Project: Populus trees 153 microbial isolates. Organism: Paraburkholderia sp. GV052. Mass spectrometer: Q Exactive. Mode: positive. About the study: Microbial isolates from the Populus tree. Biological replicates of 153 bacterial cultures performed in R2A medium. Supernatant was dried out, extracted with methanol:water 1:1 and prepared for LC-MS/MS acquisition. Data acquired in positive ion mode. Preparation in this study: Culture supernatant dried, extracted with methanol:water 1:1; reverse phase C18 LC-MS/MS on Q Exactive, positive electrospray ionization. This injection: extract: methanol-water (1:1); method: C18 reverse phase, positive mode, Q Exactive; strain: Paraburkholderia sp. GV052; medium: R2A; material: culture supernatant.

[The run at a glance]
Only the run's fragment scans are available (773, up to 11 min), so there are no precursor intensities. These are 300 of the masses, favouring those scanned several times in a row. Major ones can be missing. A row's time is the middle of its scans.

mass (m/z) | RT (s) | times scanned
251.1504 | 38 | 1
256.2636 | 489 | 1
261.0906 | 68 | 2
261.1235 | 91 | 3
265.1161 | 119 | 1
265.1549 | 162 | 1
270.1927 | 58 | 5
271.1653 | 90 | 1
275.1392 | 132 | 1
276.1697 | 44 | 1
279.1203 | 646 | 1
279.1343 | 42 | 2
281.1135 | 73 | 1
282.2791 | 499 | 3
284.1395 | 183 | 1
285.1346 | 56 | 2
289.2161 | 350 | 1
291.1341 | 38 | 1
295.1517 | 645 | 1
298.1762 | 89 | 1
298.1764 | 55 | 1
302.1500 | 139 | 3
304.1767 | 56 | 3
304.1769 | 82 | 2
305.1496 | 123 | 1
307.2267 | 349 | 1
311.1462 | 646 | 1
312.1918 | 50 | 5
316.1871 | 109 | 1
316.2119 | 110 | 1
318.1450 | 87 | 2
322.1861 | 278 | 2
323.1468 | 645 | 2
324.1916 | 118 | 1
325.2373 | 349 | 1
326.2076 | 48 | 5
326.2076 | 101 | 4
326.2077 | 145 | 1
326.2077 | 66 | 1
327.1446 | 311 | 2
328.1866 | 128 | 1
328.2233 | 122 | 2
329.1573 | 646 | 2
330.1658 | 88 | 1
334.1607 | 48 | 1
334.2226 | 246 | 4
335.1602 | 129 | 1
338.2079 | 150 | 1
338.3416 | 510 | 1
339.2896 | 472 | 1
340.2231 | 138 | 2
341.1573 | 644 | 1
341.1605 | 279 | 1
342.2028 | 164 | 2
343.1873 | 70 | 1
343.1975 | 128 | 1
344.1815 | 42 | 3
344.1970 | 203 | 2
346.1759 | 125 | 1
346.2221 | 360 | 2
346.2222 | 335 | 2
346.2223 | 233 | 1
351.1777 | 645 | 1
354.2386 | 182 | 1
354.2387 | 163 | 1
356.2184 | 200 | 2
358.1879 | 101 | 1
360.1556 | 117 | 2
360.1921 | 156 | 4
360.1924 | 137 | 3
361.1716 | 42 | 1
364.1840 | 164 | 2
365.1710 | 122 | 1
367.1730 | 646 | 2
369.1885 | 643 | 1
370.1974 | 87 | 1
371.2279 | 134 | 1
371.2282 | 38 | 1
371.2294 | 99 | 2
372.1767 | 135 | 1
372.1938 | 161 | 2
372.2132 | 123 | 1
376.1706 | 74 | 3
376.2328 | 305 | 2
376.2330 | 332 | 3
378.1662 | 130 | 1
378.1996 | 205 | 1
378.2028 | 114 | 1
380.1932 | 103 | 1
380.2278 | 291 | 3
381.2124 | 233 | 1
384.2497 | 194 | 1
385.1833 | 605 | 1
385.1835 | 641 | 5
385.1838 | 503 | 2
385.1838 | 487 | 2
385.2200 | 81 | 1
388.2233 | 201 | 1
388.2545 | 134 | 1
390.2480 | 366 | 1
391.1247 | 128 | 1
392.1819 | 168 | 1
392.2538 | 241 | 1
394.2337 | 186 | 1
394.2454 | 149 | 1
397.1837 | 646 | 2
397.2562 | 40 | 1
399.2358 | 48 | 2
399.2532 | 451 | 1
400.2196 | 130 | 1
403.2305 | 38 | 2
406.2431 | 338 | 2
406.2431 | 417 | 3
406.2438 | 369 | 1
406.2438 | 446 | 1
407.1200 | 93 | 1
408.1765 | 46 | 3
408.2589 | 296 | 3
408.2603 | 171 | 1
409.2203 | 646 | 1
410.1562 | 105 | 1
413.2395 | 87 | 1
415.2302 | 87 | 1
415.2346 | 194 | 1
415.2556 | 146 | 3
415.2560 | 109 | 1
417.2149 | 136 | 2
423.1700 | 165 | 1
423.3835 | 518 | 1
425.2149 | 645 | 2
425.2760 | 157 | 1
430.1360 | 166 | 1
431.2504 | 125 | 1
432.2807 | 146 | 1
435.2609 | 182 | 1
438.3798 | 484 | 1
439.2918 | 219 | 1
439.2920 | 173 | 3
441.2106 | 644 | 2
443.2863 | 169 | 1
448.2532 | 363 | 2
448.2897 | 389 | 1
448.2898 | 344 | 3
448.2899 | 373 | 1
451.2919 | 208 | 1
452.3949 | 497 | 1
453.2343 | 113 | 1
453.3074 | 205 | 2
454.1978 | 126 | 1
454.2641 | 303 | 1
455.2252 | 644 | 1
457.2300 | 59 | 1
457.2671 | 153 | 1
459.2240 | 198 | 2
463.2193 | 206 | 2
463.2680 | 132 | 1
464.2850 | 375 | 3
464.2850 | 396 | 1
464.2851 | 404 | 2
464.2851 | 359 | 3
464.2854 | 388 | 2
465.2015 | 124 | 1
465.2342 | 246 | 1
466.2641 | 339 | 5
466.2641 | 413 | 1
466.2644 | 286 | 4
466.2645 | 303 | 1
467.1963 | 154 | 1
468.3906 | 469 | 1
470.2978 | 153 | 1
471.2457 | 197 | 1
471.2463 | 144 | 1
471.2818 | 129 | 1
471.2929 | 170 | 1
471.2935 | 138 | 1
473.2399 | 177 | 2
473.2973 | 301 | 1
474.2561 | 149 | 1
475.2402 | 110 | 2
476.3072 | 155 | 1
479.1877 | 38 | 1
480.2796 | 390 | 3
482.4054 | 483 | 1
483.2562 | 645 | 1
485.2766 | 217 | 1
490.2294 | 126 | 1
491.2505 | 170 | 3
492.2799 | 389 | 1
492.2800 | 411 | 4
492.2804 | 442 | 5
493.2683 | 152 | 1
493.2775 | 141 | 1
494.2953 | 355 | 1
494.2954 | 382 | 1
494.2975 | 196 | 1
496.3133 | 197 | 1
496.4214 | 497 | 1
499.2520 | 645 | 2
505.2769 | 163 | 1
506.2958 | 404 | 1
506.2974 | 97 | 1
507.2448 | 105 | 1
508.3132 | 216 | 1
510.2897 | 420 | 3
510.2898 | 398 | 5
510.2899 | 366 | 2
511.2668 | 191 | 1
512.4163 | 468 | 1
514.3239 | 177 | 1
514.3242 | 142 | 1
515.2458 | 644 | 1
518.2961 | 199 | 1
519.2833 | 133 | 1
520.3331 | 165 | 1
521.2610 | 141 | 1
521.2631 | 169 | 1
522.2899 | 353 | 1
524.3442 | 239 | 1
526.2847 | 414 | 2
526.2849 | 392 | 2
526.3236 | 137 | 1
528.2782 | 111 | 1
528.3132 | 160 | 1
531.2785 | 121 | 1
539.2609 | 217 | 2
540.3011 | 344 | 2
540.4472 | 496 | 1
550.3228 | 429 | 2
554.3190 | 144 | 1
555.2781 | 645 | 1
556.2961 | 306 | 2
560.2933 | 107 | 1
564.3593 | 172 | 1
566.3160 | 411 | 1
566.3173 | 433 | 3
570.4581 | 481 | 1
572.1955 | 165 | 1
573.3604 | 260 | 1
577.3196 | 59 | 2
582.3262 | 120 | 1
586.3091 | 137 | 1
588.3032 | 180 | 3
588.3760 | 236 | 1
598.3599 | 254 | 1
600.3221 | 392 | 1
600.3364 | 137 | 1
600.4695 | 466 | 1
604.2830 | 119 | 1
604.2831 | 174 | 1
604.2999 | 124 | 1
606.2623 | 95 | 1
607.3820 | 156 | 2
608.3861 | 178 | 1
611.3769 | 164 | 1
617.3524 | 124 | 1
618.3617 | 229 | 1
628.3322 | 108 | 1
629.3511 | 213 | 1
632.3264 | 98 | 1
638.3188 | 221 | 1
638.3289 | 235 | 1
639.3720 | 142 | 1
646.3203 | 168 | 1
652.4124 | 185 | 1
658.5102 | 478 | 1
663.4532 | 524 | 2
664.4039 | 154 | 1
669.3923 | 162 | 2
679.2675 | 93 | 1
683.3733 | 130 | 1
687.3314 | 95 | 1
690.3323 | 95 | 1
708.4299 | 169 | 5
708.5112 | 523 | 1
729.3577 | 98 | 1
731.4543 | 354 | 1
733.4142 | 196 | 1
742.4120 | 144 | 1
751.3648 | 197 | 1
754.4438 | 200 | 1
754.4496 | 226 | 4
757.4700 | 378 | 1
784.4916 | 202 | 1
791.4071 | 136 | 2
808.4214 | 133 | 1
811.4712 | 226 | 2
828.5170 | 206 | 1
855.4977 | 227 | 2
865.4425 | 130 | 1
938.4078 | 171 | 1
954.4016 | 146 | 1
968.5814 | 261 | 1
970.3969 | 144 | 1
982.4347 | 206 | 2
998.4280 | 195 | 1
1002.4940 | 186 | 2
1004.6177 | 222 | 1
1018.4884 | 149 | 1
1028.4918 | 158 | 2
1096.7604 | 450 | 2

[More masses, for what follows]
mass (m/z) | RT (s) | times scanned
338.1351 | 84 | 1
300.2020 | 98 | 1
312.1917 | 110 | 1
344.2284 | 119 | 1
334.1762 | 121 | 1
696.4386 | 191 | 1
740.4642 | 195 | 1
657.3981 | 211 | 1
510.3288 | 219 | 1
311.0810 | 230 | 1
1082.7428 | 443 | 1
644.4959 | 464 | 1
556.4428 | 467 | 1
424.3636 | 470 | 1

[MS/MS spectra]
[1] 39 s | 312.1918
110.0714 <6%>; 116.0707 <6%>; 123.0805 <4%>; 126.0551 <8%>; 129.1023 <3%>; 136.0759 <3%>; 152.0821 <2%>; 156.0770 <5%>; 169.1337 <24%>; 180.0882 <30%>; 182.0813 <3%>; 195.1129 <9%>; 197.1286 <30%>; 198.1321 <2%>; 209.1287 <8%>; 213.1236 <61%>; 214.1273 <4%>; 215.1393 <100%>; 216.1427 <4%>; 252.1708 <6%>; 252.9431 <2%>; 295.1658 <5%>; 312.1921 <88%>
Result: [M+H]+ of C15H25N3O4; a weak lead is Pro-Pro-Val, CC(C)C(NC(=O)C1CCCN1C(=O)C1CCCN1)C(=O)O or something close to it. Estimated probability 0.52. Likely class: Polypeptides.
Peak formulas, by exact mass: 110.0714 C5H8N3+; 116.0707 C5H10NO2+; 126.0551 C6H8NO2+; 156.0770 C6H10N3O2+; 169.1337 C9H17N2O+; 195.1129 C10H15N2O2+; 197.1286 C10H17N2O2+; 209.1287 C11H17N2O2+; 213.1236 C10H17N2O3+ (C5H9NO lost); 215.1393 C10H19N2O3+ (C5H7NO lost); 252.1708 C13H22N3O2+ (C2H4O2 lost); 295.1658 C15H23N2O4+ (NH3 lost); 312.1921 C15H26N3O4+ (precursor)
Candidates for C15H25N3O4 [M+H]+, with the chance of each: Pro-Pro-Val, CC(C)C(NC(=O)C1CCCN1C(=O)C1CCCN1)C(=O)O: 38%; Pro-Val-Pro, CC(C)C(NC(=O)C1CCCN1)C(=O)N1CCCC1C(=O)O: 5%; not listed: 57%

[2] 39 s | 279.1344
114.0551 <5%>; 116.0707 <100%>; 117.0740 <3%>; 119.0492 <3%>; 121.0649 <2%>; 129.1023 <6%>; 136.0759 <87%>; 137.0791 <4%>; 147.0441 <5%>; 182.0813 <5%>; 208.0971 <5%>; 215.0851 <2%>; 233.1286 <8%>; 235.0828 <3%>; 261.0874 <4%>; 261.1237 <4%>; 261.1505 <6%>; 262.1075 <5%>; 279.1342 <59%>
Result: Level 3: C14H18N2O4 | [M+H]+ | tyrosyl-proline or isomer | NC(Cc1ccc(O)cc1)C(=O)N1CCCC1C(=O)O. Belongs to Carboxylic acids and derivatives.
Peak formulas, by exact mass: 114.0551 C5H8NO2+; 116.0707 C5H10NO2+; 119.0492 C8H7O+; 121.0649 C8H9O+; 136.0759 C8H10NO+; 147.0441 C9H7O2+; 262.1075 C14H16NO4+ (NH3 lost); 279.1342 C14H19N2O4+ (precursor)

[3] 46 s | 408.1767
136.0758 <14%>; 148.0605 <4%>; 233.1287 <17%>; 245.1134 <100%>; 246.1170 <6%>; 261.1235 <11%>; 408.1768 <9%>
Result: Likely Tyr-Pro-Glu, NC(Cc1ccc(O)cc1)C(=O)N1CCCC1C(=O)NC(CCC(=O)O)C(=O)O or a close isomer (C19H25N3O7, [M+H]+). Estimated probability 0.77. Likely class: Polypeptides.
Peak formulas, by exact mass: 136.0758 C8H10NO+; 233.1287 C13H17N2O2+; 245.1134 C10H17N2O5+; 261.1235 C14H17N2O3+; 408.1768 C19H26N3O7+ (precursor)

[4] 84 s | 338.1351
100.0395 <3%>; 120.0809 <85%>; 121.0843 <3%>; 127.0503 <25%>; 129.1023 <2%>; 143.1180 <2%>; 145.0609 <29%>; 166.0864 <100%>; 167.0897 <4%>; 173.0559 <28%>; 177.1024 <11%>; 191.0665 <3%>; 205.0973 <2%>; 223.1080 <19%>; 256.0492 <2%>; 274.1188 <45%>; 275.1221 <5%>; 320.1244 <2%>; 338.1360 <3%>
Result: [M+H]+ of C15H19N3O6; a weak lead is Asp-Gly-Phe, NC(CC(=O)O)C(=O)NCC(=O)NC(Cc1ccccc1)C(=O)O or something close to it. Estimated probability 0.64.
Peak formulas, by exact mass: 120.0809 C8H10N+; 127.0503 C5H7N2O2+; 145.0609 C5H9N2O3+; 166.0864 C9H12NO2+; 173.0559 C6H9N2O4+; 177.1024 C10H13N2O+; 223.1080 C11H15N2O3+; 274.1188 C14H16N3O3+ (CH2O2 + H2O lost); 338.1360 C15H20N3O6+ (precursor)

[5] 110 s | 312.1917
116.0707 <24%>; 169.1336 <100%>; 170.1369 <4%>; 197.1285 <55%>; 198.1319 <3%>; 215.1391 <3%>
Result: [M+H]+ of C15H25N3O4; a weak lead is Pro-Val-Pro, CC(C)C(NC(=O)C1CCCN1)C(=O)N1CCCC1C(=O)O or something close to it. Estimated probability 0.52. Likely class: Carboxylic acids and derivatives.
Peak formulas, by exact mass: 116.0707 C5H10NO2+; 169.1336 C9H17N2O+; 197.1285 C10H17N2O2+
Candidates for C15H25N3O4 [M+H]+, with the chance of each: Pro-Val-Pro, CC(C)C(NC(=O)C1CCCN1)C(=O)N1CCCC1C(=O)O: 30%; Val-pro-pro, CC(C)C(N)C(=O)N1CCCC1C(=O)N1CCCC1C(=O)O: 11%; not listed: 59%

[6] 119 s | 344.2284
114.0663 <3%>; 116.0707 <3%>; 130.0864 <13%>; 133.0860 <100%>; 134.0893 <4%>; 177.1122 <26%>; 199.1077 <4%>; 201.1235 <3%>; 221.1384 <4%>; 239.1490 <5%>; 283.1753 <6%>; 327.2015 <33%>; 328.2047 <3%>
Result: Likely heptaethylene glycol, OCCOCCOCCOCCOCCOCCOCCO (C14H30O8, [M+NH4]+). Estimated probability 0.80. Likely class: Organooxygen compounds.
Peak formulas, by exact mass: 133.0860 C6H13O3+ from *CCOCCOCCO; 177.1122 C8H17O4+ from *CCOCCOCCOCCO; 239.1490 C10H23O6+ from *OCCOCCOCCOCCOCCO; 283.1753 C12H27O7+ from *OCCOCCOCCOCCOCCOCCO; 327.2015 C14H31O8+ (NH3 lost)
Candidates for C14H30O8 [M+NH4]+, with the chance of each: heptaethylene glycol, OCCOCCOCCOCCOCCOCCOCCO: 80%; not listed: 20%

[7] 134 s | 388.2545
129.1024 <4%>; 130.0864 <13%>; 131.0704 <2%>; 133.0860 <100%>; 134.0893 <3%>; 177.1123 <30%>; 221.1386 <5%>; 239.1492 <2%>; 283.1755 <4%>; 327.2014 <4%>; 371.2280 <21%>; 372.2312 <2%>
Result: Best structure, with high confidence: Octaethylene glycol, OCCOCCOCCOCCOCCOCCOCCOCCO (C16H34O9, [M+NH4]+). Estimated probability 0.91. Likely class: Organooxygen compounds.
Peak formulas, by exact mass: 133.0860 C6H13O3+ from *CCOCCOCCO; 177.1123 C8H17O4+ from *CCOCCOCCOCCO; 283.1755 C12H27O7+ from *OCCOCCOCCOCCOCCOCCO; 327.2014 C14H31O8+ from *OCCOCCOCCOCCOCCOCCOCCO; 371.2280 C16H35O9+ (NH3 lost)
Candidates for C16H34O9 [M+NH4]+, with the chance of each: Octaethylene glycol, OCCOCCOCCOCCOCCOCCOCCOCCO: 91%; not listed: 9%

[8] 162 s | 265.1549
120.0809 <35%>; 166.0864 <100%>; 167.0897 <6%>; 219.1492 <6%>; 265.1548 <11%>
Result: [M+H]+ of C14H20N2O3; a weak lead is 2-(5-aminopentanoylamino)-3-phenylpropanoic acid, NCCCCC(=O)NC(Cc1ccccc1)C(=O)O or something close to it. Estimated probability 0.51. Likely class: Carboxylic acids and derivatives.
Peak formulas, by exact mass: 120.0809 C8H10N+; 166.0864 C9H12NO2+ (C5H9NO lost); 219.1492 C13H19N2O+ (CH2O2 lost); 265.1548 C14H21N2O3+ (precursor)
Candidates for C14H20N2O3 [M+H]+, with the chance of each: 2-(5-aminopentanoylamino)-3-phenylpropanoic acid, NCCCCC(=O)NC(Cc1ccccc1)C(=O)O: 12%; 2-(4-aminopentanoylamino)-3-phenylpropanoic acid, CC(N)CCC(=O)NC(Cc1ccccc1)C(=O)O: 11%; 2-[(4-amino-2-methylbutanoyl)amino]-3-phenylpropanoic acid, CC(CCN)C(=O)NC(Cc1ccccc1)C(=O)O: 4%; not listed: 73%

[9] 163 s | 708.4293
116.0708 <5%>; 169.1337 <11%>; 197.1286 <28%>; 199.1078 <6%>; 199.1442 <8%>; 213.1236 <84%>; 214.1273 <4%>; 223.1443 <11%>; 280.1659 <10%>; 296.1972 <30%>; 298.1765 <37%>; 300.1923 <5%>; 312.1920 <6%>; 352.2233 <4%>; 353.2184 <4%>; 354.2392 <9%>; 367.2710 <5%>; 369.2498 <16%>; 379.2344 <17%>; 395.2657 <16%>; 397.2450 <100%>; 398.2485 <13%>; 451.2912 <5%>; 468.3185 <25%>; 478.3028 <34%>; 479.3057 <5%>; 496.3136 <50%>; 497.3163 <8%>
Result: Likely CC(C)C(NC(=O)C(NC(=O)C1CCCN1C(=O)C(N)C(C)O)C(C)C)C(=O)NC(C(=O)N1CCCC1C(=O)N1CCCC1C(=O)O)C(C)C or a close isomer (C34H57N7O9, [M+H]+). Estimated probability 0.80. Likely class: Polypeptides.
Peak formulas, by exact mass: 116.0708 C5H10NO2+; 169.1337 C9H17N2O+; 197.1286 C10H17N2O2+; 199.1078 C9H15N2O3+; 199.1442 C10H19N2O2+; 213.1236 C10H17N2O3+; 223.1443 C12H19N2O2+; 280.1659 C14H22N3O3+; 296.1972 C15H26N3O3+; 298.1765 C14H24N3O4+; 312.1920 C15H26N3O4+; 352.2233 C18H30N3O4+; 367.2710 C19H35N4O3+; 496.3136 C24H42N5O6+

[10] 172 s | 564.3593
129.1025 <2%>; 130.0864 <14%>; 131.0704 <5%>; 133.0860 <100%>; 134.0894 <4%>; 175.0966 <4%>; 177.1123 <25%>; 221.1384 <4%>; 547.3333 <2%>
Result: Best structure, with high confidence: dodecaethylene glycol, OCCOCCOCCOCCOCCOCCOCCOCCOCCOCCOCCOCCO (C24H50O13, [M+NH4]+). Estimated probability 0.90. Likely class: Organooxygen compounds.
Peak formulas, by exact mass: 131.0704 C6H11O3+; 133.0860 C6H13O3+ from *CCOCCOCCO; 177.1123 C8H17O4+ from *CCOCCOCCOCCO
Candidates for C24H50O13 [M+NH4]+, with the chance of each: dodecaethylene glycol, OCCOCCOCCOCCOCCOCCOCCOCCOCCOCCOCCOCCO: 90%; not listed: 10%

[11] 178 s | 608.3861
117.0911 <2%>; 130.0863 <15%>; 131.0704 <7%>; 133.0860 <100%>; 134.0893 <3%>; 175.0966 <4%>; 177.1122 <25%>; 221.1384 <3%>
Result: Best structure, with high confidence: HO-PEG13-OH, OCCOCCOCCOCCOCCOCCOCCOCCOCCOCCOCCOCCOCCO (C26H54O14, [M+NH4]+). Estimated probability 0.92. Likely class: Organooxygen compounds.
Peak formulas, by exact mass: 131.0704 C6H11O3+; 133.0860 C6H13O3+ from *CCOCCOCCO; 177.1122 C8H17O4+ from *CCOCCOCCOCCO
Candidates for C26H54O14 [M+NH4]+, with the chance of each: HO-PEG13-OH, OCCOCCOCCOCCOCCOCCOCCOCCOCCOCCOCCOCCOCCO: 92%; not listed: 8%

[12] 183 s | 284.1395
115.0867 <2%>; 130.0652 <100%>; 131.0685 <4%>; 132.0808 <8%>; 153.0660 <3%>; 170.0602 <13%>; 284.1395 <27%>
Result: C16H17N3O2, seen as [M+H]+. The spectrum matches cyclo(L-Trp-L-Pro), O=C1NC(Cc2c[nH]c3ccccc23)C(=O)N2CCCC12 (MSI level 2). (Organic acids and derivatives > Carboxylic acids and derivatives).
Peak formulas, by exact mass: 115.0867 C5H11N2O+; 130.0652 C9H8N+ indolylmethyl (quinolinium); 132.0808 C9H10N+ from *Cc1c[nH]c2ccccc12; 153.0660 C7H9N2O2+ from *C1NC(=O)C2CCCN2C1=O; 170.0602 C11H8NO+; 284.1395 C16H18N3O2+ (precursor)

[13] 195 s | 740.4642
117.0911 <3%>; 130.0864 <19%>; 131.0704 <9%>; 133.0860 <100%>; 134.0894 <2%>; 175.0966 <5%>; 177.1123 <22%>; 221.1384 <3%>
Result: Likely HO-PEG16-OH, OCCOCCOCCOCCOCCOCCOCCOCCOCCOCCOCCOCCOCCOCCOCCOCCO or a close isomer (C32H66O17, [M+NH4]+). Estimated probability 0.76. Likely class: Organooxygen compounds.
Peak formulas, by exact mass: 131.0704 C6H11O3+; 133.0860 C6H13O3+; 175.0966 C8H15O4+; 177.1123 C8H17O4+
Candidates for C32H66O17 [M+NH4]+, with the chance of each: HO-PEG16-OH, OCCOCCOCCOCCOCCOCCOCCOCCOCCOCCOCCOCCOCCOCCOCCOCCO: 48%; CCOC(O)COCCOCCOCCOCCOCCOCCOCCOCCOCCOCCOCCOCCOCCOCCO: 3%; not listed: 49%

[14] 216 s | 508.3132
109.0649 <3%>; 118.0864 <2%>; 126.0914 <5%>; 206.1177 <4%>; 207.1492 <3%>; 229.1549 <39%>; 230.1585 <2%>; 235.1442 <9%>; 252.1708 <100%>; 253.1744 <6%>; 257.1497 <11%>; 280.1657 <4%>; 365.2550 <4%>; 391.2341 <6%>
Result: [M+H]+ of C25H41N5O6; a weak lead is Syringolin C, CCC(C)C(NC(=O)NC(C(=O)O)C(C)C)C(=O)NC1C=CCCNC(=O)C=CC(C(C)C)NC1=O or something close to it. Estimated probability 0.59. Likely class: Carboxylic acids and derivatives.
Peak formulas, by exact mass: 126.0914 C7H12NO+; 229.1549 C11H21N2O3+; 235.1442 C13H19N2O2+; 252.1708 C13H22N3O2+; 257.1497 C12H21N2O4+; 391.2341 C20H31N4O4+

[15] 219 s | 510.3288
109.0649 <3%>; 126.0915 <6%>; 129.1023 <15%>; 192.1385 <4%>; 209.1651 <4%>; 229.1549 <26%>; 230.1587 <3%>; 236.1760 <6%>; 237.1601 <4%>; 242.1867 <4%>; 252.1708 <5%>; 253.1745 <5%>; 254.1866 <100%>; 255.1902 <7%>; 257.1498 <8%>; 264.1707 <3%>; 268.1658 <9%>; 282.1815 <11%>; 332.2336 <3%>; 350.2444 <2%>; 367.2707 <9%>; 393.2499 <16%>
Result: [M+H]+ of C25H43N5O6; a weak lead is Syringolin H, CCC(C)C(NC(=O)NC(C(=O)O)C(C)C)C(=O)NC1CCCCNC(=O)C=CC(C(C)C)NC1=O or something close to it. Estimated probability 0.51. Likely class: Carboxylic acids and derivatives.
Peak formulas, by exact mass: 126.0915 C7H12NO+; 129.1023 C6H13N2O+; 192.1385 C12H18NO+; 209.1651 C12H21N2O+; 229.1549 C11H21N2O3+; 236.1760 C13H22N3O+; 252.1708 C13H22N3O2+; 254.1866 C13H24N3O2+; 257.1498 C12H21N2O4+; 268.1658 C13H22N3O3+; 282.1815 C14H24N3O3+; 367.2707 C19H35N4O3+; 393.2499 C20H33N4O4+
Candidates for C25H43N5O6 [M+H]+, with the chance of each: Syringolin H, CCC(C)C(NC(=O)NC(C(=O)O)C(C)C)C(=O)NC1CCCCNC(=O)C=CC(C(C)C)NC1=O: 30%; not listed: 70%

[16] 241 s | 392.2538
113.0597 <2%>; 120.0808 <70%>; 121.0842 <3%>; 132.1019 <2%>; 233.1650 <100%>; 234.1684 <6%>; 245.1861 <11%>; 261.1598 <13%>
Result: [M+H]+ of C21H33N3O4; a weak lead is Phe-Leu-Leu, CC(C)CC(NC(=O)C(CC(C)C)NC(=O)C(N)Cc1ccccc1)C(=O)O or something close to it. Estimated probability 0.53. Likely class: Polypeptides.
Peak formulas, by exact mass: 120.0808 C8H10N+; 233.1650 C14H21N2O+; 245.1861 C12H25N2O3+; 261.1598 C15H21N2O2+
Candidates for C21H33N3O4 [M+H]+, with the chance of each: Phe-Leu-Leu, CC(C)CC(NC(=O)C(CC(C)C)NC(=O)C(N)Cc1ccccc1)C(=O)O: 34%; Phe-Leu-Ile, CCC(C)C(NC(=O)C(CC(C)C)NC(=O)C(N)Cc1ccccc1)C(=O)O: 14%; Phe-Ile-Leu, CCC(C)C(NC(=O)C(N)Cc1ccccc1)C(=O)NC(CC(C)C)C(=O)O: 8%; Phe-Ile-Ile, CCC(C)C(NC(=O)C(NC(=O)C(N)Cc1ccccc1)C(C)CC)C(=O)O: 5%; not listed: 39%

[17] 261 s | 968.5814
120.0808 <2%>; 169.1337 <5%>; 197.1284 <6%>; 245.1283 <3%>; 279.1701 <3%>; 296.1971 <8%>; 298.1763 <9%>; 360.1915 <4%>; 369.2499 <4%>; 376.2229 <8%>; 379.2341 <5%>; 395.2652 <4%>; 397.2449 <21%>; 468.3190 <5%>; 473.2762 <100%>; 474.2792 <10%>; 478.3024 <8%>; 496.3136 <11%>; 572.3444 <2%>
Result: [M+H]+ of C49H77N9O11; a weak lead is CC(C)CC(NC(=O)C(Cc1ccccc1)NC(=O)C1CCCN1C(=O)C1CCCN1C(=O)C(NC(=O)C(NC(=O)C(NC(=O)C1CCCN1C(=O)C(N)C(C)O)C(C)C)C(C)C)C(C)C)C(=O)O or something close to it. Estimated probability 0.50. Likely class: Polypeptides.
Peak formulas, by exact mass: 169.1337 C9H17N2O+; 197.1284 C10H17N2O2+; 296.1971 C15H26N3O3+; 298.1763 C14H24N3O4+; 376.2229 C20H30N3O4+
Candidates for C49H77N9O11 [M+H]+, with the chance of each: CC(C)CC(NC(=O)C(Cc1ccccc1)NC(=O)C1CCCN1C(=O)C1CCCN1C(=O)C(NC(=O)C(NC(=O)C(NC(=O)C1CCCN1C(=O)C(N)C(C)O)C(C)C)C(C)C)C(C)C)C(=O)O: 38%; not listed: 62%

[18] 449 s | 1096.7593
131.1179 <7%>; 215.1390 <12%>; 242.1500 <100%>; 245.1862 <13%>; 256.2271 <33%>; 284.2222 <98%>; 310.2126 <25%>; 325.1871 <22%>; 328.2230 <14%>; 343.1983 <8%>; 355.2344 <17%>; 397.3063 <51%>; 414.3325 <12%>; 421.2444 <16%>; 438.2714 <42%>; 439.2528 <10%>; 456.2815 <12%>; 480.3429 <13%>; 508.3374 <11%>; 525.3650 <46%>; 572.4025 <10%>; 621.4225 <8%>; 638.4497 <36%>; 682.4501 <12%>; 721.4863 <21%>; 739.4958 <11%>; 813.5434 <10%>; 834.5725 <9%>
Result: [M+H]+ of C55H101N9O13; a weak lead is Syringafactin C, CCCCCCCC(O)CC(=O)NC(CC(C)C)C(=O)NC(CC(C)C)C(=O)NC(CCC(N)=O)C(=O)NC(CC(C)C)C(=O)NC(C(=O)NC(C(=O)NC(CC(C)C)C(=O)NC(CC(C)C)C(=O)O)C(C)CC)C(C)O or something close to it. Estimated probability 0.52. Likely class: Polypeptides.
Peak formulas, by exact mass: 131.1179 C6H15N2O+; 215.1390 C10H19N2O3+; 242.1500 C11H20N3O3+; 245.1862 C12H25N2O3+; 256.2271 C15H30NO2+; 284.2222 C16H30NO3+; 310.2126 C16H28N3O3+; 328.2230 C16H30N3O4+; 414.3325 C22H44N3O4+; 813.5434 C39H73N8O10+

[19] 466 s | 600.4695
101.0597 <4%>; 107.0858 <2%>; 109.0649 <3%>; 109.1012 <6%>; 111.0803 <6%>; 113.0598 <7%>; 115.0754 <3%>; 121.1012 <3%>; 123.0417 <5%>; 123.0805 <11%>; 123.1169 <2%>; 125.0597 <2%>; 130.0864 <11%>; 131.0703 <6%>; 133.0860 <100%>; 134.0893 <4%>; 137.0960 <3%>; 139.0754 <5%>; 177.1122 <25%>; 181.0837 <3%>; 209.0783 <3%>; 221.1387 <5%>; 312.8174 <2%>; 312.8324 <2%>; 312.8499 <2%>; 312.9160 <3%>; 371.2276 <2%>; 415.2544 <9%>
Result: Likely Polidocanol, CCCCCCCCCCCCOCCOCCOCCOCCOCCOCCOCCOCCOCCO or a close isomer (C30H62O10, [M+NH4]+). Estimated probability 0.73. Likely class: Organooxygen compounds.
Peak formulas, by exact mass: 109.1012 C8H13+; 111.0803 C7H11O+; 113.0598 C6H9O2+; 123.0805 C8H11O+; 131.0703 C6H11O3+; 133.0860 C6H13O3+; 139.0754 C8H11O2+; 177.1122 C8H17O4+; 221.1387 C10H21O5+; 415.2544 C18H39O10+

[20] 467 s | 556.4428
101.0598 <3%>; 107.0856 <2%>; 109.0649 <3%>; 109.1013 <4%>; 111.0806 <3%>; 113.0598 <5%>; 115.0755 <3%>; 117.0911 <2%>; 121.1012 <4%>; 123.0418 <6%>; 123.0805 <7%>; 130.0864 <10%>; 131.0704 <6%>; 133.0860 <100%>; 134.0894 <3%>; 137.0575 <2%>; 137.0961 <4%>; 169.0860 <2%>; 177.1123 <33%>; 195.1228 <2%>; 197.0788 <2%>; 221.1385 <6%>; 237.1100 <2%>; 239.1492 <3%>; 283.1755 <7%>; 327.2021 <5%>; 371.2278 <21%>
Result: [M+NH4]+ of C28H58O9; a weak lead is Octaethylene glycol monododecyl ether, CCCCCCCCCCCCOCCOCCOCCOCCOCCOCCOCCOCCO or something close to it. Estimated probability 0.65. Likely class: Organooxygen compounds.
Peak formulas, by exact mass: 109.1013 C8H13+; 113.0598 C6H9O2+; 121.1012 C9H13+; 123.0805 C8H11O+; 131.0704 C6H11O3+; 133.0860 C6H13O3+; 177.1123 C8H17O4+; 221.1385 C10H21O5+; 283.1755 C12H27O7+; 327.2021 C14H31O8+; 371.2278 C16H35O9+

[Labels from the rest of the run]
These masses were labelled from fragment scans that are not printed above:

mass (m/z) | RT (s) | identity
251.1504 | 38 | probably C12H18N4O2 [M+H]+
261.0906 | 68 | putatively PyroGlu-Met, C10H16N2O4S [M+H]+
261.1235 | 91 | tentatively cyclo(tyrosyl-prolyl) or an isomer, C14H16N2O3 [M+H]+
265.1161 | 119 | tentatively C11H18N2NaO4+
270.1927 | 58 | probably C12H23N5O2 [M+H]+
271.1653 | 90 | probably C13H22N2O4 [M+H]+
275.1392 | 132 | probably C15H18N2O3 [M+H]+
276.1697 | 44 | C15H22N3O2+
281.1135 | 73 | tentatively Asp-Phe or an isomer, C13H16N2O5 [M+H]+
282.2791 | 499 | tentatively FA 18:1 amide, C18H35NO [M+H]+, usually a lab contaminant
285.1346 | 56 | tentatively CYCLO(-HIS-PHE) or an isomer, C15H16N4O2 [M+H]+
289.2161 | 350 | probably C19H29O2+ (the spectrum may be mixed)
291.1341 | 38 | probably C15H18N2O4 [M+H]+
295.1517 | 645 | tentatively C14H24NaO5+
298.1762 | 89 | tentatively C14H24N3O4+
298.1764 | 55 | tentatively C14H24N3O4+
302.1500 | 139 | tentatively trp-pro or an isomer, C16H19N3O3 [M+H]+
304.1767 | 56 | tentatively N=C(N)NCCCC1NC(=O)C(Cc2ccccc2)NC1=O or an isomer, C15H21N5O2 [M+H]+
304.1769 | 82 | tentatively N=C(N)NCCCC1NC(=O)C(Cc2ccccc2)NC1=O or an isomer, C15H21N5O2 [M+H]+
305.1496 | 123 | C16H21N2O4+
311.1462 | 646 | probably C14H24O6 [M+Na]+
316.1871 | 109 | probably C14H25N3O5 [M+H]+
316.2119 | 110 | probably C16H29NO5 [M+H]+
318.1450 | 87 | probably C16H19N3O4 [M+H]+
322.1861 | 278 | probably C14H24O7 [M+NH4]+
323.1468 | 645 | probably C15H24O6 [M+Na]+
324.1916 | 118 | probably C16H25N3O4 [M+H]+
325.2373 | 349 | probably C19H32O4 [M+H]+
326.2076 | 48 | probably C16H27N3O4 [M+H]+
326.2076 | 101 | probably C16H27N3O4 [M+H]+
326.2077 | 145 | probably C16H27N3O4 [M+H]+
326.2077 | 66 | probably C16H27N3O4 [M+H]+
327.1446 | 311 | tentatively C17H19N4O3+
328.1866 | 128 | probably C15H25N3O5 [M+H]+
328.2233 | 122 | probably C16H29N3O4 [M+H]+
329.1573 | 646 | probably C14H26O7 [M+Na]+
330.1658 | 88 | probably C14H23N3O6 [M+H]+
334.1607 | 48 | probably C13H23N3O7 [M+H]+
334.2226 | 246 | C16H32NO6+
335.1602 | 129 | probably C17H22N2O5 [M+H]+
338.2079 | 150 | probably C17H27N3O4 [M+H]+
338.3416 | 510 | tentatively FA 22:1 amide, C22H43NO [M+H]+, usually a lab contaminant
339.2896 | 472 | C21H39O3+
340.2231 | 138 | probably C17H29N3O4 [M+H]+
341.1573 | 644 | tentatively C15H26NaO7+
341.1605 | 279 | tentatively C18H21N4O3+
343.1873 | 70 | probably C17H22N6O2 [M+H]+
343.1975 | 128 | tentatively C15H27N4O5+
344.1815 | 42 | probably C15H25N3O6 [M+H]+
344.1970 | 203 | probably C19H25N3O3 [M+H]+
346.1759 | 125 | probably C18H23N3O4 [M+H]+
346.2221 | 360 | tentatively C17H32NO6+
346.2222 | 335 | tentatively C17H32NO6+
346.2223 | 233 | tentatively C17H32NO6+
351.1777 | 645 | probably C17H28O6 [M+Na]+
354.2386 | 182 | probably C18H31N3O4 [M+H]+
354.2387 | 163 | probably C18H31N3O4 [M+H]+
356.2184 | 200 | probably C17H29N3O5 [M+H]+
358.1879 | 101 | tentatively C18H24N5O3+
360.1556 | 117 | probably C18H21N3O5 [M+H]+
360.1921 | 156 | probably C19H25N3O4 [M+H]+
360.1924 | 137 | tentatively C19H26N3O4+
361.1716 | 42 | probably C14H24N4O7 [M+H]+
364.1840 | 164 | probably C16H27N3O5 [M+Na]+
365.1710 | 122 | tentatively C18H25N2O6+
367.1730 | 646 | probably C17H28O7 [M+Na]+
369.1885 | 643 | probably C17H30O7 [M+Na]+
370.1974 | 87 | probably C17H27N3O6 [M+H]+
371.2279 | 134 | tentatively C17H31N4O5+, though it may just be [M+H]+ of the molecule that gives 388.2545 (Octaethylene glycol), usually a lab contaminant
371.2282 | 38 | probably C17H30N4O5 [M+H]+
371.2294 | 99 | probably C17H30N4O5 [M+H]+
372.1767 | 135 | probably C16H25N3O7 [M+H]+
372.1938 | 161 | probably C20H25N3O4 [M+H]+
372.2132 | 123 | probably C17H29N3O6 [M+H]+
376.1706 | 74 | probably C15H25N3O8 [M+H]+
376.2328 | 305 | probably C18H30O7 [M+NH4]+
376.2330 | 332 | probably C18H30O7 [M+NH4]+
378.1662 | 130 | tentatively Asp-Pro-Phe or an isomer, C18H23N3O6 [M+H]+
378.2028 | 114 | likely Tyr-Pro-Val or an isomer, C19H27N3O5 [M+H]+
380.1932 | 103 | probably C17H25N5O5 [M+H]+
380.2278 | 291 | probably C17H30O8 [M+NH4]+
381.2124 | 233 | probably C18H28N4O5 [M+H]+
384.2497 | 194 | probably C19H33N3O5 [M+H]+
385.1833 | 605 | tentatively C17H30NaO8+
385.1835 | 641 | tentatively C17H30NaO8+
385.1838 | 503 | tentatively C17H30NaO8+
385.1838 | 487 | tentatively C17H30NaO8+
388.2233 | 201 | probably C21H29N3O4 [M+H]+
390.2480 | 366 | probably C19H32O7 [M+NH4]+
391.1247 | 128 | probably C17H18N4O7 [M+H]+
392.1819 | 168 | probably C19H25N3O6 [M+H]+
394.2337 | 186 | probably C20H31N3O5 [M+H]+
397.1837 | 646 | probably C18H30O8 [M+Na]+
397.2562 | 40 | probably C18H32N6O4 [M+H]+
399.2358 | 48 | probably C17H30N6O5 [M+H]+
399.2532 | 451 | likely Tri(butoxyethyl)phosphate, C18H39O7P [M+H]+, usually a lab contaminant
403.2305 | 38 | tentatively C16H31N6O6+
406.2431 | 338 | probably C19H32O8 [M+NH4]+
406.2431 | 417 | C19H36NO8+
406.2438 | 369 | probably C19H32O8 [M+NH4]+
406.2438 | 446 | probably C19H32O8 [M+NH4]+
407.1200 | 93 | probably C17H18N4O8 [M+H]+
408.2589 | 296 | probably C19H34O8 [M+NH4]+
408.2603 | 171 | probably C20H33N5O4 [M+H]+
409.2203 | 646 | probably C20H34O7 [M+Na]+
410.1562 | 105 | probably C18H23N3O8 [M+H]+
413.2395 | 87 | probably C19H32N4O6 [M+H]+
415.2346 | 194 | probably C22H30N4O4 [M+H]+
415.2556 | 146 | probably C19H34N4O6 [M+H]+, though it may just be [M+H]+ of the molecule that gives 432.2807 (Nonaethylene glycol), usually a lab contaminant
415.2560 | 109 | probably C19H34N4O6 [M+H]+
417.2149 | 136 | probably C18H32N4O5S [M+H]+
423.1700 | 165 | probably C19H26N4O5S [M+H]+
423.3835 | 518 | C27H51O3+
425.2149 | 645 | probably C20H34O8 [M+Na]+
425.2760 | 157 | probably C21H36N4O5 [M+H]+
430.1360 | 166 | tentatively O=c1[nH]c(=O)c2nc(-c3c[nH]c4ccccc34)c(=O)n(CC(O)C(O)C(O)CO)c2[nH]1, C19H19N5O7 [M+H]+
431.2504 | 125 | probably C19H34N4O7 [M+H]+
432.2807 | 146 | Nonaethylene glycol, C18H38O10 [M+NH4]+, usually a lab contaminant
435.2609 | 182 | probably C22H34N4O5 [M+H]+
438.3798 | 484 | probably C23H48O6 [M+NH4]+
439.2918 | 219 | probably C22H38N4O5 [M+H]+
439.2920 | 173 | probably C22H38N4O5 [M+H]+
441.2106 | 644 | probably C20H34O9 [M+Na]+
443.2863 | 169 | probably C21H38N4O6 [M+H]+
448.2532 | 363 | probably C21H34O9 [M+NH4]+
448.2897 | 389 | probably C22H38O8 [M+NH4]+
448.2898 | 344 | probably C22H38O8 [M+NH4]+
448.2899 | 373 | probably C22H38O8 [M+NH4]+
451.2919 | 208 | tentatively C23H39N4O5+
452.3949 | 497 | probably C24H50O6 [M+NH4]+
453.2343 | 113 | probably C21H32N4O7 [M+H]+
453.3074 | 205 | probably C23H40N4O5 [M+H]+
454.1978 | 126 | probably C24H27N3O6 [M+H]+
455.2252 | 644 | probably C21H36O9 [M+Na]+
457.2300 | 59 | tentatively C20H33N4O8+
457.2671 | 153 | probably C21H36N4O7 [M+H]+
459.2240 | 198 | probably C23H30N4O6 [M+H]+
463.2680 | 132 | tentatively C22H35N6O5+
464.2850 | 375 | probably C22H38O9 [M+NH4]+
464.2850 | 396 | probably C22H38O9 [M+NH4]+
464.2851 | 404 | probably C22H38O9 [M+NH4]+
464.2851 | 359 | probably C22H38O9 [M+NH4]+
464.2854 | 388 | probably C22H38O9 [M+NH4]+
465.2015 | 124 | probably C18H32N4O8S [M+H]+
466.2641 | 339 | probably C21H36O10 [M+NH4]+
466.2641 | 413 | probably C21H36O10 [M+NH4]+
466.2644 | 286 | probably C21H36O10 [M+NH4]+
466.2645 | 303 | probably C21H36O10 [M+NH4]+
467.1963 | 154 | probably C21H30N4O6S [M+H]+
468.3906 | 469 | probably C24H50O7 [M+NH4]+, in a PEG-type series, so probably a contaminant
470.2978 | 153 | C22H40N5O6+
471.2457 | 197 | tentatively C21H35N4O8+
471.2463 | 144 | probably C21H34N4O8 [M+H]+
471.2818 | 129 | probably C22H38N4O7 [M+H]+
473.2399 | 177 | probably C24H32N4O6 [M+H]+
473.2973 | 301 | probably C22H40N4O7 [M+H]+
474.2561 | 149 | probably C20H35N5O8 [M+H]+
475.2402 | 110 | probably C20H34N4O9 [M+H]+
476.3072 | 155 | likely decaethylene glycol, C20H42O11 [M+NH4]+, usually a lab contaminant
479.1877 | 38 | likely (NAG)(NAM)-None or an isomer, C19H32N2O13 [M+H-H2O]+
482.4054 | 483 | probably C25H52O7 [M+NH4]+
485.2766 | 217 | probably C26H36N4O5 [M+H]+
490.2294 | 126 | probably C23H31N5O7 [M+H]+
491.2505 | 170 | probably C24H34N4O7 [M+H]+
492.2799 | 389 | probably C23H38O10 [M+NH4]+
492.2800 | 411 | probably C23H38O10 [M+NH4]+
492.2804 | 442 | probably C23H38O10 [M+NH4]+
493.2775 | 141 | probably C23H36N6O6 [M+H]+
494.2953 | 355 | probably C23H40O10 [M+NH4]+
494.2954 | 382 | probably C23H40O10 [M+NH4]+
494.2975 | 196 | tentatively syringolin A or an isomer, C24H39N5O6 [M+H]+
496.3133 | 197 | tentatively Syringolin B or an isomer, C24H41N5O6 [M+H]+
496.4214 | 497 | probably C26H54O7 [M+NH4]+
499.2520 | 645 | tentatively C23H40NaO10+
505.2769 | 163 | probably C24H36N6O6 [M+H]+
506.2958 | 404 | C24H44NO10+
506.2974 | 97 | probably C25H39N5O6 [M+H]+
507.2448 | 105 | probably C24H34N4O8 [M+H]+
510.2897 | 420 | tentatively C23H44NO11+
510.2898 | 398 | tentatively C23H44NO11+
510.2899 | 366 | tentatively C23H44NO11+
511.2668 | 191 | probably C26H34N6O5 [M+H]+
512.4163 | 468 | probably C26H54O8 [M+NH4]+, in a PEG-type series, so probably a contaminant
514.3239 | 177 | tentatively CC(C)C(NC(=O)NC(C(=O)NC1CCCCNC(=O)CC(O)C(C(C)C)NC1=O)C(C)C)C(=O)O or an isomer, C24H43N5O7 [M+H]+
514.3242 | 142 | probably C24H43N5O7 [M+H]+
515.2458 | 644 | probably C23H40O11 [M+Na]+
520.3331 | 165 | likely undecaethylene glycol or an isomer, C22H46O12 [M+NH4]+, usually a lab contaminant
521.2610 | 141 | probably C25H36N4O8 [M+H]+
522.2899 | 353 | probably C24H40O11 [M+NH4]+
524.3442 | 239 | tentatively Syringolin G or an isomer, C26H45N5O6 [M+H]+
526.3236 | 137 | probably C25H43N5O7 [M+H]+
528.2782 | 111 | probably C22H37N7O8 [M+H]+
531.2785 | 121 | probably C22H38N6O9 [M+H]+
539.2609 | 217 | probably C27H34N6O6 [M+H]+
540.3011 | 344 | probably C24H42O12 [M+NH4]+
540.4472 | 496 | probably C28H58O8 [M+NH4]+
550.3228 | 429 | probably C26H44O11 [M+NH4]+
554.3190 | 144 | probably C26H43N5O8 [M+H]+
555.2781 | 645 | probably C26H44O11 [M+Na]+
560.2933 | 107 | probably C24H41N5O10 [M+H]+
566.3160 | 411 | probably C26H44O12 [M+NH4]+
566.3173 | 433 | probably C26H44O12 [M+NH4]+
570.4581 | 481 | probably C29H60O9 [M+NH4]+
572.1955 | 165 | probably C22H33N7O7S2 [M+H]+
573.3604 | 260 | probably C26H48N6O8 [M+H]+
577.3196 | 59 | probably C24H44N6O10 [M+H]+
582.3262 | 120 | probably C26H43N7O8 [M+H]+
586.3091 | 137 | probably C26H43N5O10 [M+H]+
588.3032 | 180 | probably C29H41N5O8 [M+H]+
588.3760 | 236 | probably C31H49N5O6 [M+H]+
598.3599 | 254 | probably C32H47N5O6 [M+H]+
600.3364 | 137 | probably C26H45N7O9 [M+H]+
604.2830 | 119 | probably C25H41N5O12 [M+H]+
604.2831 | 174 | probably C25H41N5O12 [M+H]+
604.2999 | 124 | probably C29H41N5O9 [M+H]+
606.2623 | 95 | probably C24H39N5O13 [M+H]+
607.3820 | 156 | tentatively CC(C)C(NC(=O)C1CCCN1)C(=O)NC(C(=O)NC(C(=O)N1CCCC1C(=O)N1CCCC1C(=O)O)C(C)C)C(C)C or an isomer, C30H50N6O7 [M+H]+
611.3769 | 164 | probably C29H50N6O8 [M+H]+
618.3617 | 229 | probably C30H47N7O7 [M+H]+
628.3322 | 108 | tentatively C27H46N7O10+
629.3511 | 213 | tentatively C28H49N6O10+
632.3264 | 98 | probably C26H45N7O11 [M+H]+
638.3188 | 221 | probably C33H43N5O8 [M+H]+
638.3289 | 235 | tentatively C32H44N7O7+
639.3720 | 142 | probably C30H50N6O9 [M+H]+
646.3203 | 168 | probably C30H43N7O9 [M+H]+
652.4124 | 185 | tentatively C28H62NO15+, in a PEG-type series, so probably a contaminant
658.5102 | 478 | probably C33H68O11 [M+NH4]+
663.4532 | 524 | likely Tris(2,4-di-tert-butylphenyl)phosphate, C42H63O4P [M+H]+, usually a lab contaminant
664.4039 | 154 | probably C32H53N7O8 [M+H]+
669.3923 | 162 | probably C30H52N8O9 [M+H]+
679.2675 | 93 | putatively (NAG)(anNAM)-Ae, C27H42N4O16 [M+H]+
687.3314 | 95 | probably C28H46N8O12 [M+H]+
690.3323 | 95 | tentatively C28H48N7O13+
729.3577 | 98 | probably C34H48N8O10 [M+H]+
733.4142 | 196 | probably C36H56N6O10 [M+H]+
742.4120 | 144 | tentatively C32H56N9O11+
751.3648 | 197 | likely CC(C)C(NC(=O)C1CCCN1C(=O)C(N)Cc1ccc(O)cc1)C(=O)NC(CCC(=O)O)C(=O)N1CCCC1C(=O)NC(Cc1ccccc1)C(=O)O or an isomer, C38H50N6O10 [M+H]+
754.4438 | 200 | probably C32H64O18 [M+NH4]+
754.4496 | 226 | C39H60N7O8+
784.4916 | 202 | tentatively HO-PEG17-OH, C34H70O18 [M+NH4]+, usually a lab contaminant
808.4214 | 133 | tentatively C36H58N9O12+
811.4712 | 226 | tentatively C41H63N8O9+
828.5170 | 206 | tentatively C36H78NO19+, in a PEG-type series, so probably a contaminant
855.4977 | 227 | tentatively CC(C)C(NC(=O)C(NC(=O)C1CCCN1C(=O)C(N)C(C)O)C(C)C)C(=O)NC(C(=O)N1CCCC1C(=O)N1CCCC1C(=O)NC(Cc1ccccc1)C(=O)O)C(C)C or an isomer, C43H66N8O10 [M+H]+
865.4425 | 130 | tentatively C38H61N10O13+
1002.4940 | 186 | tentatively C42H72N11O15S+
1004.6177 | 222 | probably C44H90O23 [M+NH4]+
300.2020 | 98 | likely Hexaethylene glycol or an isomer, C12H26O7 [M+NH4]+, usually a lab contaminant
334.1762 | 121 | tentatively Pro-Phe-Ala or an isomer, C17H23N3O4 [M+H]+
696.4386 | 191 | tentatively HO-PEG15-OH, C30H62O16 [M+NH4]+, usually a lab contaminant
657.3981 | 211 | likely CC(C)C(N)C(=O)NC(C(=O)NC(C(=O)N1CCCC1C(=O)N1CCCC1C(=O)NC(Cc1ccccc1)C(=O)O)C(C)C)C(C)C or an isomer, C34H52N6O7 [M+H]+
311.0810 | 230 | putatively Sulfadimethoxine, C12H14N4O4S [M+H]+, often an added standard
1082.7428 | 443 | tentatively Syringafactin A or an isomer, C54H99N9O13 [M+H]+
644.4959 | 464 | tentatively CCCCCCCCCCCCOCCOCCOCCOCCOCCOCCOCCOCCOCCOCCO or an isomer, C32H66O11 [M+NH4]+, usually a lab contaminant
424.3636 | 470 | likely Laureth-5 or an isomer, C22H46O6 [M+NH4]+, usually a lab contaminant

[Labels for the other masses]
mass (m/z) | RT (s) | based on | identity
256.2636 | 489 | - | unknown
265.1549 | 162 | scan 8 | tentatively 2-(5-aminopentanoylamino)-3-phenylpropanoic acid or an isomer, C14H20N2O3 [M+H]+
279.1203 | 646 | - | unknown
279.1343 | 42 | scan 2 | tentatively tyrosyl-proline or an isomer, C14H18N2O4 [M+H]+
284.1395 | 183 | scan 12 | putatively cyclo(L-Trp-L-Pro), C16H17N3O2 [M+H]+
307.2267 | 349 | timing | probably [M+H-H2O]+ of the molecule that gives 325.2373 (C19H32O4)
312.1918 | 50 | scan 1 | tentatively Pro-Pro-Val or an isomer, C15H25N3O4 [M+H]+
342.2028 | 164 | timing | probably [M+H]+ of the molecule that gives 364.1840 (C16H27N3O5)
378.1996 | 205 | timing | probably [M+Na]+ of the molecule that gives 356.2184 (C17H29N3O5)
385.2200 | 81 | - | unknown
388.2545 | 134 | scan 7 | Octaethylene glycol, C16H34O9 [M+NH4]+, usually a lab contaminant
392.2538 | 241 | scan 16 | tentatively Phe-Leu-Leu or an isomer, C21H33N3O4 [M+H]+
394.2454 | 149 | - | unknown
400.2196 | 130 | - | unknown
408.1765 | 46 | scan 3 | likely Tyr-Pro-Glu or an isomer, C19H25N3O7 [M+H]+
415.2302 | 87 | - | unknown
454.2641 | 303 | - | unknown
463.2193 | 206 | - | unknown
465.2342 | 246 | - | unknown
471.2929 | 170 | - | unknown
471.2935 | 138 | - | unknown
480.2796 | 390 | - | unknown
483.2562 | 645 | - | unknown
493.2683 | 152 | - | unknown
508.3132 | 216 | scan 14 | tentatively Syringolin C or an isomer, C25H41N5O6 [M+H]+
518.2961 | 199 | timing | probably [M+Na]+ of the molecule that gives 496.3133 (tentatively Syringolin B or an isomer)
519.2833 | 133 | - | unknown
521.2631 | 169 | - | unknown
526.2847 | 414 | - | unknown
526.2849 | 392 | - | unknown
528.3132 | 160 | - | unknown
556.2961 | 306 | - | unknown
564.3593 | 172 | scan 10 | dodecaethylene glycol, C24H50O13 [M+NH4]+, usually a lab contaminant
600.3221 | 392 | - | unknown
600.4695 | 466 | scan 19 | likely Polidocanol or an isomer, C30H62O10 [M+NH4]+, usually a lab contaminant
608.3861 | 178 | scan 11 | HO-PEG13-OH, C26H54O14 [M+NH4]+, usually a lab contaminant
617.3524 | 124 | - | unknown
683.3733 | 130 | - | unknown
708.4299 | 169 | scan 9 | likely CC(C)C(NC(=O)C(NC(=O)C1CCCN1C(=O)C(N)C(C)O)C(C)C)C(=O)NC(C(=O)N1CCCC1C(=O)N1CCCC1C(=O)O)C(C)C or an isomer, C34H57N7O9 [M+H]+
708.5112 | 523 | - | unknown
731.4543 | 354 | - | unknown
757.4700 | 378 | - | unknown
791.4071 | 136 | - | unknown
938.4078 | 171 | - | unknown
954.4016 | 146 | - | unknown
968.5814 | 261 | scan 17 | tentatively CC(C)CC(NC(=O)C(Cc1ccccc1)NC(=O)C1CCCN1C(=O)C1CCCN1C(=O)C(NC(=O)C(NC(=O)C(NC(=O)C1CCCN1C(=O)C(N)C(C)O)C(C)C)C(C)C)C(C)C)C(=O)O or an isomer, C49H77N9O11 [M+H]+
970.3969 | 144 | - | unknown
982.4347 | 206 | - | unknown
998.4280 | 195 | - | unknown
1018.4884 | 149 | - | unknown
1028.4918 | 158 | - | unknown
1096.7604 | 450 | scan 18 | tentatively Syringafactin C or an isomer, C55H101N9O13 [M+H]+
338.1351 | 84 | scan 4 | tentatively Asp-Gly-Phe or an isomer, C15H19N3O6 [M+H]+
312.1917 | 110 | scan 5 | tentatively Pro-Val-Pro or an isomer, C15H25N3O4 [M+H]+
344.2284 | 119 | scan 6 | likely heptaethylene glycol, C14H30O8 [M+NH4]+, usually a lab contaminant
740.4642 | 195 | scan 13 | likely HO-PEG16-OH or an isomer, C32H66O17 [M+NH4]+, usually a lab contaminant
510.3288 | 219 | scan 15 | tentatively Syringolin H or an isomer, C25H43N5O6 [M+H]+
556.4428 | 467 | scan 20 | tentatively Octaethylene glycol monododecyl ether or an isomer, C28H58O9 [M+NH4]+, usually a lab contaminant

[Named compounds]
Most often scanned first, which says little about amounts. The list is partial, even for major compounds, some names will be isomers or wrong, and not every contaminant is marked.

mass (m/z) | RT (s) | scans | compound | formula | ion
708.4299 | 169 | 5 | likely CC(C)C(NC(=O)C(NC(=O)C1CCCN1C(=O)C(N)C(C)O)C(C)C)C(=O)NC(C(=O)N1CCCC1C(=O)N1CCCC1C(=O)O)C(C)C or an isomer | C34H57N7O9 | [M+H]+
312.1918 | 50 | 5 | tentatively Pro-Pro-Val or an isomer | C15H25N3O4 | [M+H]+
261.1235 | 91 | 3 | tentatively cyclo(tyrosyl-prolyl) or an isomer | C14H16N2O3 | [M+H]+
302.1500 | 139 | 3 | tentatively trp-pro or an isomer | C16H19N3O3 | [M+H]+
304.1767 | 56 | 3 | tentatively N=C(N)NCCCC1NC(=O)C(Cc2ccccc2)NC1=O or an isomer | C15H21N5O2 | [M+H]+
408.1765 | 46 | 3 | likely Tyr-Pro-Glu or an isomer | C19H25N3O7 | [M+H]+
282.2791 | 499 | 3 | tentatively FA 18:1 amide, usually a lab contaminant | C18H35NO | [M+H]+
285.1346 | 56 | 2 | tentatively CYCLO(-HIS-PHE) or an isomer | C15H16N4O2 | [M+H]+
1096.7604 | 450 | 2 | tentatively Syringafactin C or an isomer | C55H101N9O13 | [M+H]+
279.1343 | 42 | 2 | tentatively tyrosyl-proline or an isomer | C14H18N2O4 | [M+H]+
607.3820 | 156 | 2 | tentatively CC(C)C(NC(=O)C1CCCN1)C(=O)NC(C(=O)NC(C(=O)N1CCCC1C(=O)N1CCCC1C(=O)O)C(C)C)C(C)C or an isomer | C30H50N6O7 | [M+H]+
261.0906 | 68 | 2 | putatively PyroGlu-Met | C10H16N2O4S | [M+H]+
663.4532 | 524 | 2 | likely Tris(2,4-di-tert-butylphenyl)phosphate, usually a lab contaminant | C42H63O4P | [M+H]+
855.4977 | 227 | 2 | tentatively CC(C)C(NC(=O)C(NC(=O)C1CCCN1C(=O)C(N)C(C)O)C(C)C)C(=O)NC(C(=O)N1CCCC1C(=O)N1CCCC1C(=O)NC(Cc1ccccc1)C(=O)O)C(C)C or an isomer | C43H66N8O10 | [M+H]+
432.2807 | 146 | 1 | Nonaethylene glycol, usually a lab contaminant | C18H38O10 | [M+NH4]+
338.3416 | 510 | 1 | tentatively FA 22:1 amide, usually a lab contaminant | C22H43NO | [M+H]+
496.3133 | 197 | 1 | tentatively Syringolin B or an isomer | C24H41N5O6 | [M+H]+
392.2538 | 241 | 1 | tentatively Phe-Leu-Leu or an isomer | C21H33N3O4 | [M+H]+
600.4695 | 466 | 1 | likely Polidocanol or an isomer, usually a lab contaminant | C30H62O10 | [M+NH4]+
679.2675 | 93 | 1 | putatively (NAG)(anNAM)-Ae | C27H42N4O16 | [M+H]+
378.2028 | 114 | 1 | likely Tyr-Pro-Val or an isomer | C19H27N3O5 | [M+H]+
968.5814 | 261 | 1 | tentatively CC(C)CC(NC(=O)C(Cc1ccccc1)NC(=O)C1CCCN1C(=O)C1CCCN1C(=O)C(NC(=O)C(NC(=O)C(NC(=O)C1CCCN1C(=O)C(N)C(C)O)C(C)C)C(C)C)C(C)C)C(=O)O or an isomer | C49H77N9O11 | [M+H]+
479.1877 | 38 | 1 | likely (NAG)(NAM)-None or an isomer | C19H32N2O13 | [M+H-H2O]+
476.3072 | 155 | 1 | likely decaethylene glycol, usually a lab contaminant | C20H42O11 | [M+NH4]+
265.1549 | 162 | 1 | tentatively 2-(5-aminopentanoylamino)-3-phenylpropanoic acid or an isomer | C14H20N2O3 | [M+H]+
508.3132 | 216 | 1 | tentatively Syringolin C or an isomer | C25H41N5O6 | [M+H]+
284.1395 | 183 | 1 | putatively cyclo(L-Trp-L-Pro) | C16H17N3O2 | [M+H]+
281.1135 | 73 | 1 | tentatively Asp-Phe or an isomer | C13H16N2O5 | [M+H]+
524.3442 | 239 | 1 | tentatively Syringolin G or an isomer | C26H45N5O6 | [M+H]+
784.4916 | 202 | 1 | tentatively HO-PEG17-OH, usually a lab contaminant | C34H70O18 | [M+NH4]+
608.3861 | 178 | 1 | HO-PEG13-OH, usually a lab contaminant | C26H54O14 | [M+NH4]+
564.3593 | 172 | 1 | dodecaethylene glycol, usually a lab contaminant | C24H50O13 | [M+NH4]+
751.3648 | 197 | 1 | likely CC(C)C(NC(=O)C1CCCN1C(=O)C(N)Cc1ccc(O)cc1)C(=O)NC(CCC(=O)O)C(=O)N1CCCC1C(=O)NC(Cc1ccccc1)C(=O)O or an isomer | C38H50N6O10 | [M+H]+
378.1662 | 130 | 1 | tentatively Asp-Pro-Phe or an isomer | C18H23N3O6 | [M+H]+
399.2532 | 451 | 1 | likely Tri(butoxyethyl)phosphate, usually a lab contaminant | C18H39O7P | [M+H]+
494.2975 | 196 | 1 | tentatively syringolin A or an isomer | C24H39N5O6 | [M+H]+
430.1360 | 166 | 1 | tentatively O=c1[nH]c(=O)c2nc(-c3c[nH]c4ccccc34)c(=O)n(CC(O)C(O)C(O)CO)c2[nH]1 | C19H19N5O7 | [M+H]+
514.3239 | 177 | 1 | tentatively CC(C)C(NC(=O)NC(C(=O)NC1CCCCNC(=O)CC(O)C(C(C)C)NC1=O)C(C)C)C(=O)O or an isomer | C24H43N5O7 | [M+H]+
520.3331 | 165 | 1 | likely undecaethylene glycol or an isomer, usually a lab contaminant | C22H46O12 | [M+NH4]+
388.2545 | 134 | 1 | Octaethylene glycol, usually a lab contaminant | C16H34O9 | [M+NH4]+
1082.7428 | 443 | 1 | tentatively Syringafactin A or an isomer | C54H99N9O13 | [M+H]+
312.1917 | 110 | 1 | tentatively Pro-Val-Pro or an isomer | C15H25N3O4 | [M+H]+
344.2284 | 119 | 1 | likely heptaethylene glycol, usually a lab contaminant | C14H30O8 | [M+NH4]+
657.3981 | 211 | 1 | likely CC(C)C(N)C(=O)NC(C(=O)NC(C(=O)N1CCCC1C(=O)N1CCCC1C(=O)NC(Cc1ccccc1)C(=O)O)C(C)C)C(C)C or an isomer | C34H52N6O7 | [M+H]+
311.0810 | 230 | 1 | putatively Sulfadimethoxine, often an added standard | C12H14N4O4S | [M+H]+
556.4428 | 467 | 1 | tentatively Octaethylene glycol monododecyl ether or an isomer, usually a lab contaminant | C28H58O9 | [M+NH4]+
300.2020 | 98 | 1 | likely Hexaethylene glycol or an isomer, usually a lab contaminant | C12H26O7 | [M+NH4]+
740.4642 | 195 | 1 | likely HO-PEG16-OH or an isomer, usually a lab contaminant | C32H66O17 | [M+NH4]+
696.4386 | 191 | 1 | tentatively HO-PEG15-OH, usually a lab contaminant | C30H62O16 | [M+NH4]+
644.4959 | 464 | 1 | tentatively CCCCCCCCCCCCOCCOCCOCCOCCOCCOCCOCCOCCOCCOCCO or an isomer, usually a lab contaminant | C32H66O11 | [M+NH4]+
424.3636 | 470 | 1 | likely Laureth-5 or an isomer, usually a lab contaminant | C22H46O6 | [M+NH4]+
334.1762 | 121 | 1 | tentatively Pro-Phe-Ala or an isomer | C17H23N3O4 | [M+H]+
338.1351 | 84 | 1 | tentatively Asp-Gly-Phe or an isomer | C15H19N3O6 | [M+H]+
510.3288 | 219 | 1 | tentatively Syringolin H or an isomer | C25H43N5O6 | [M+H]+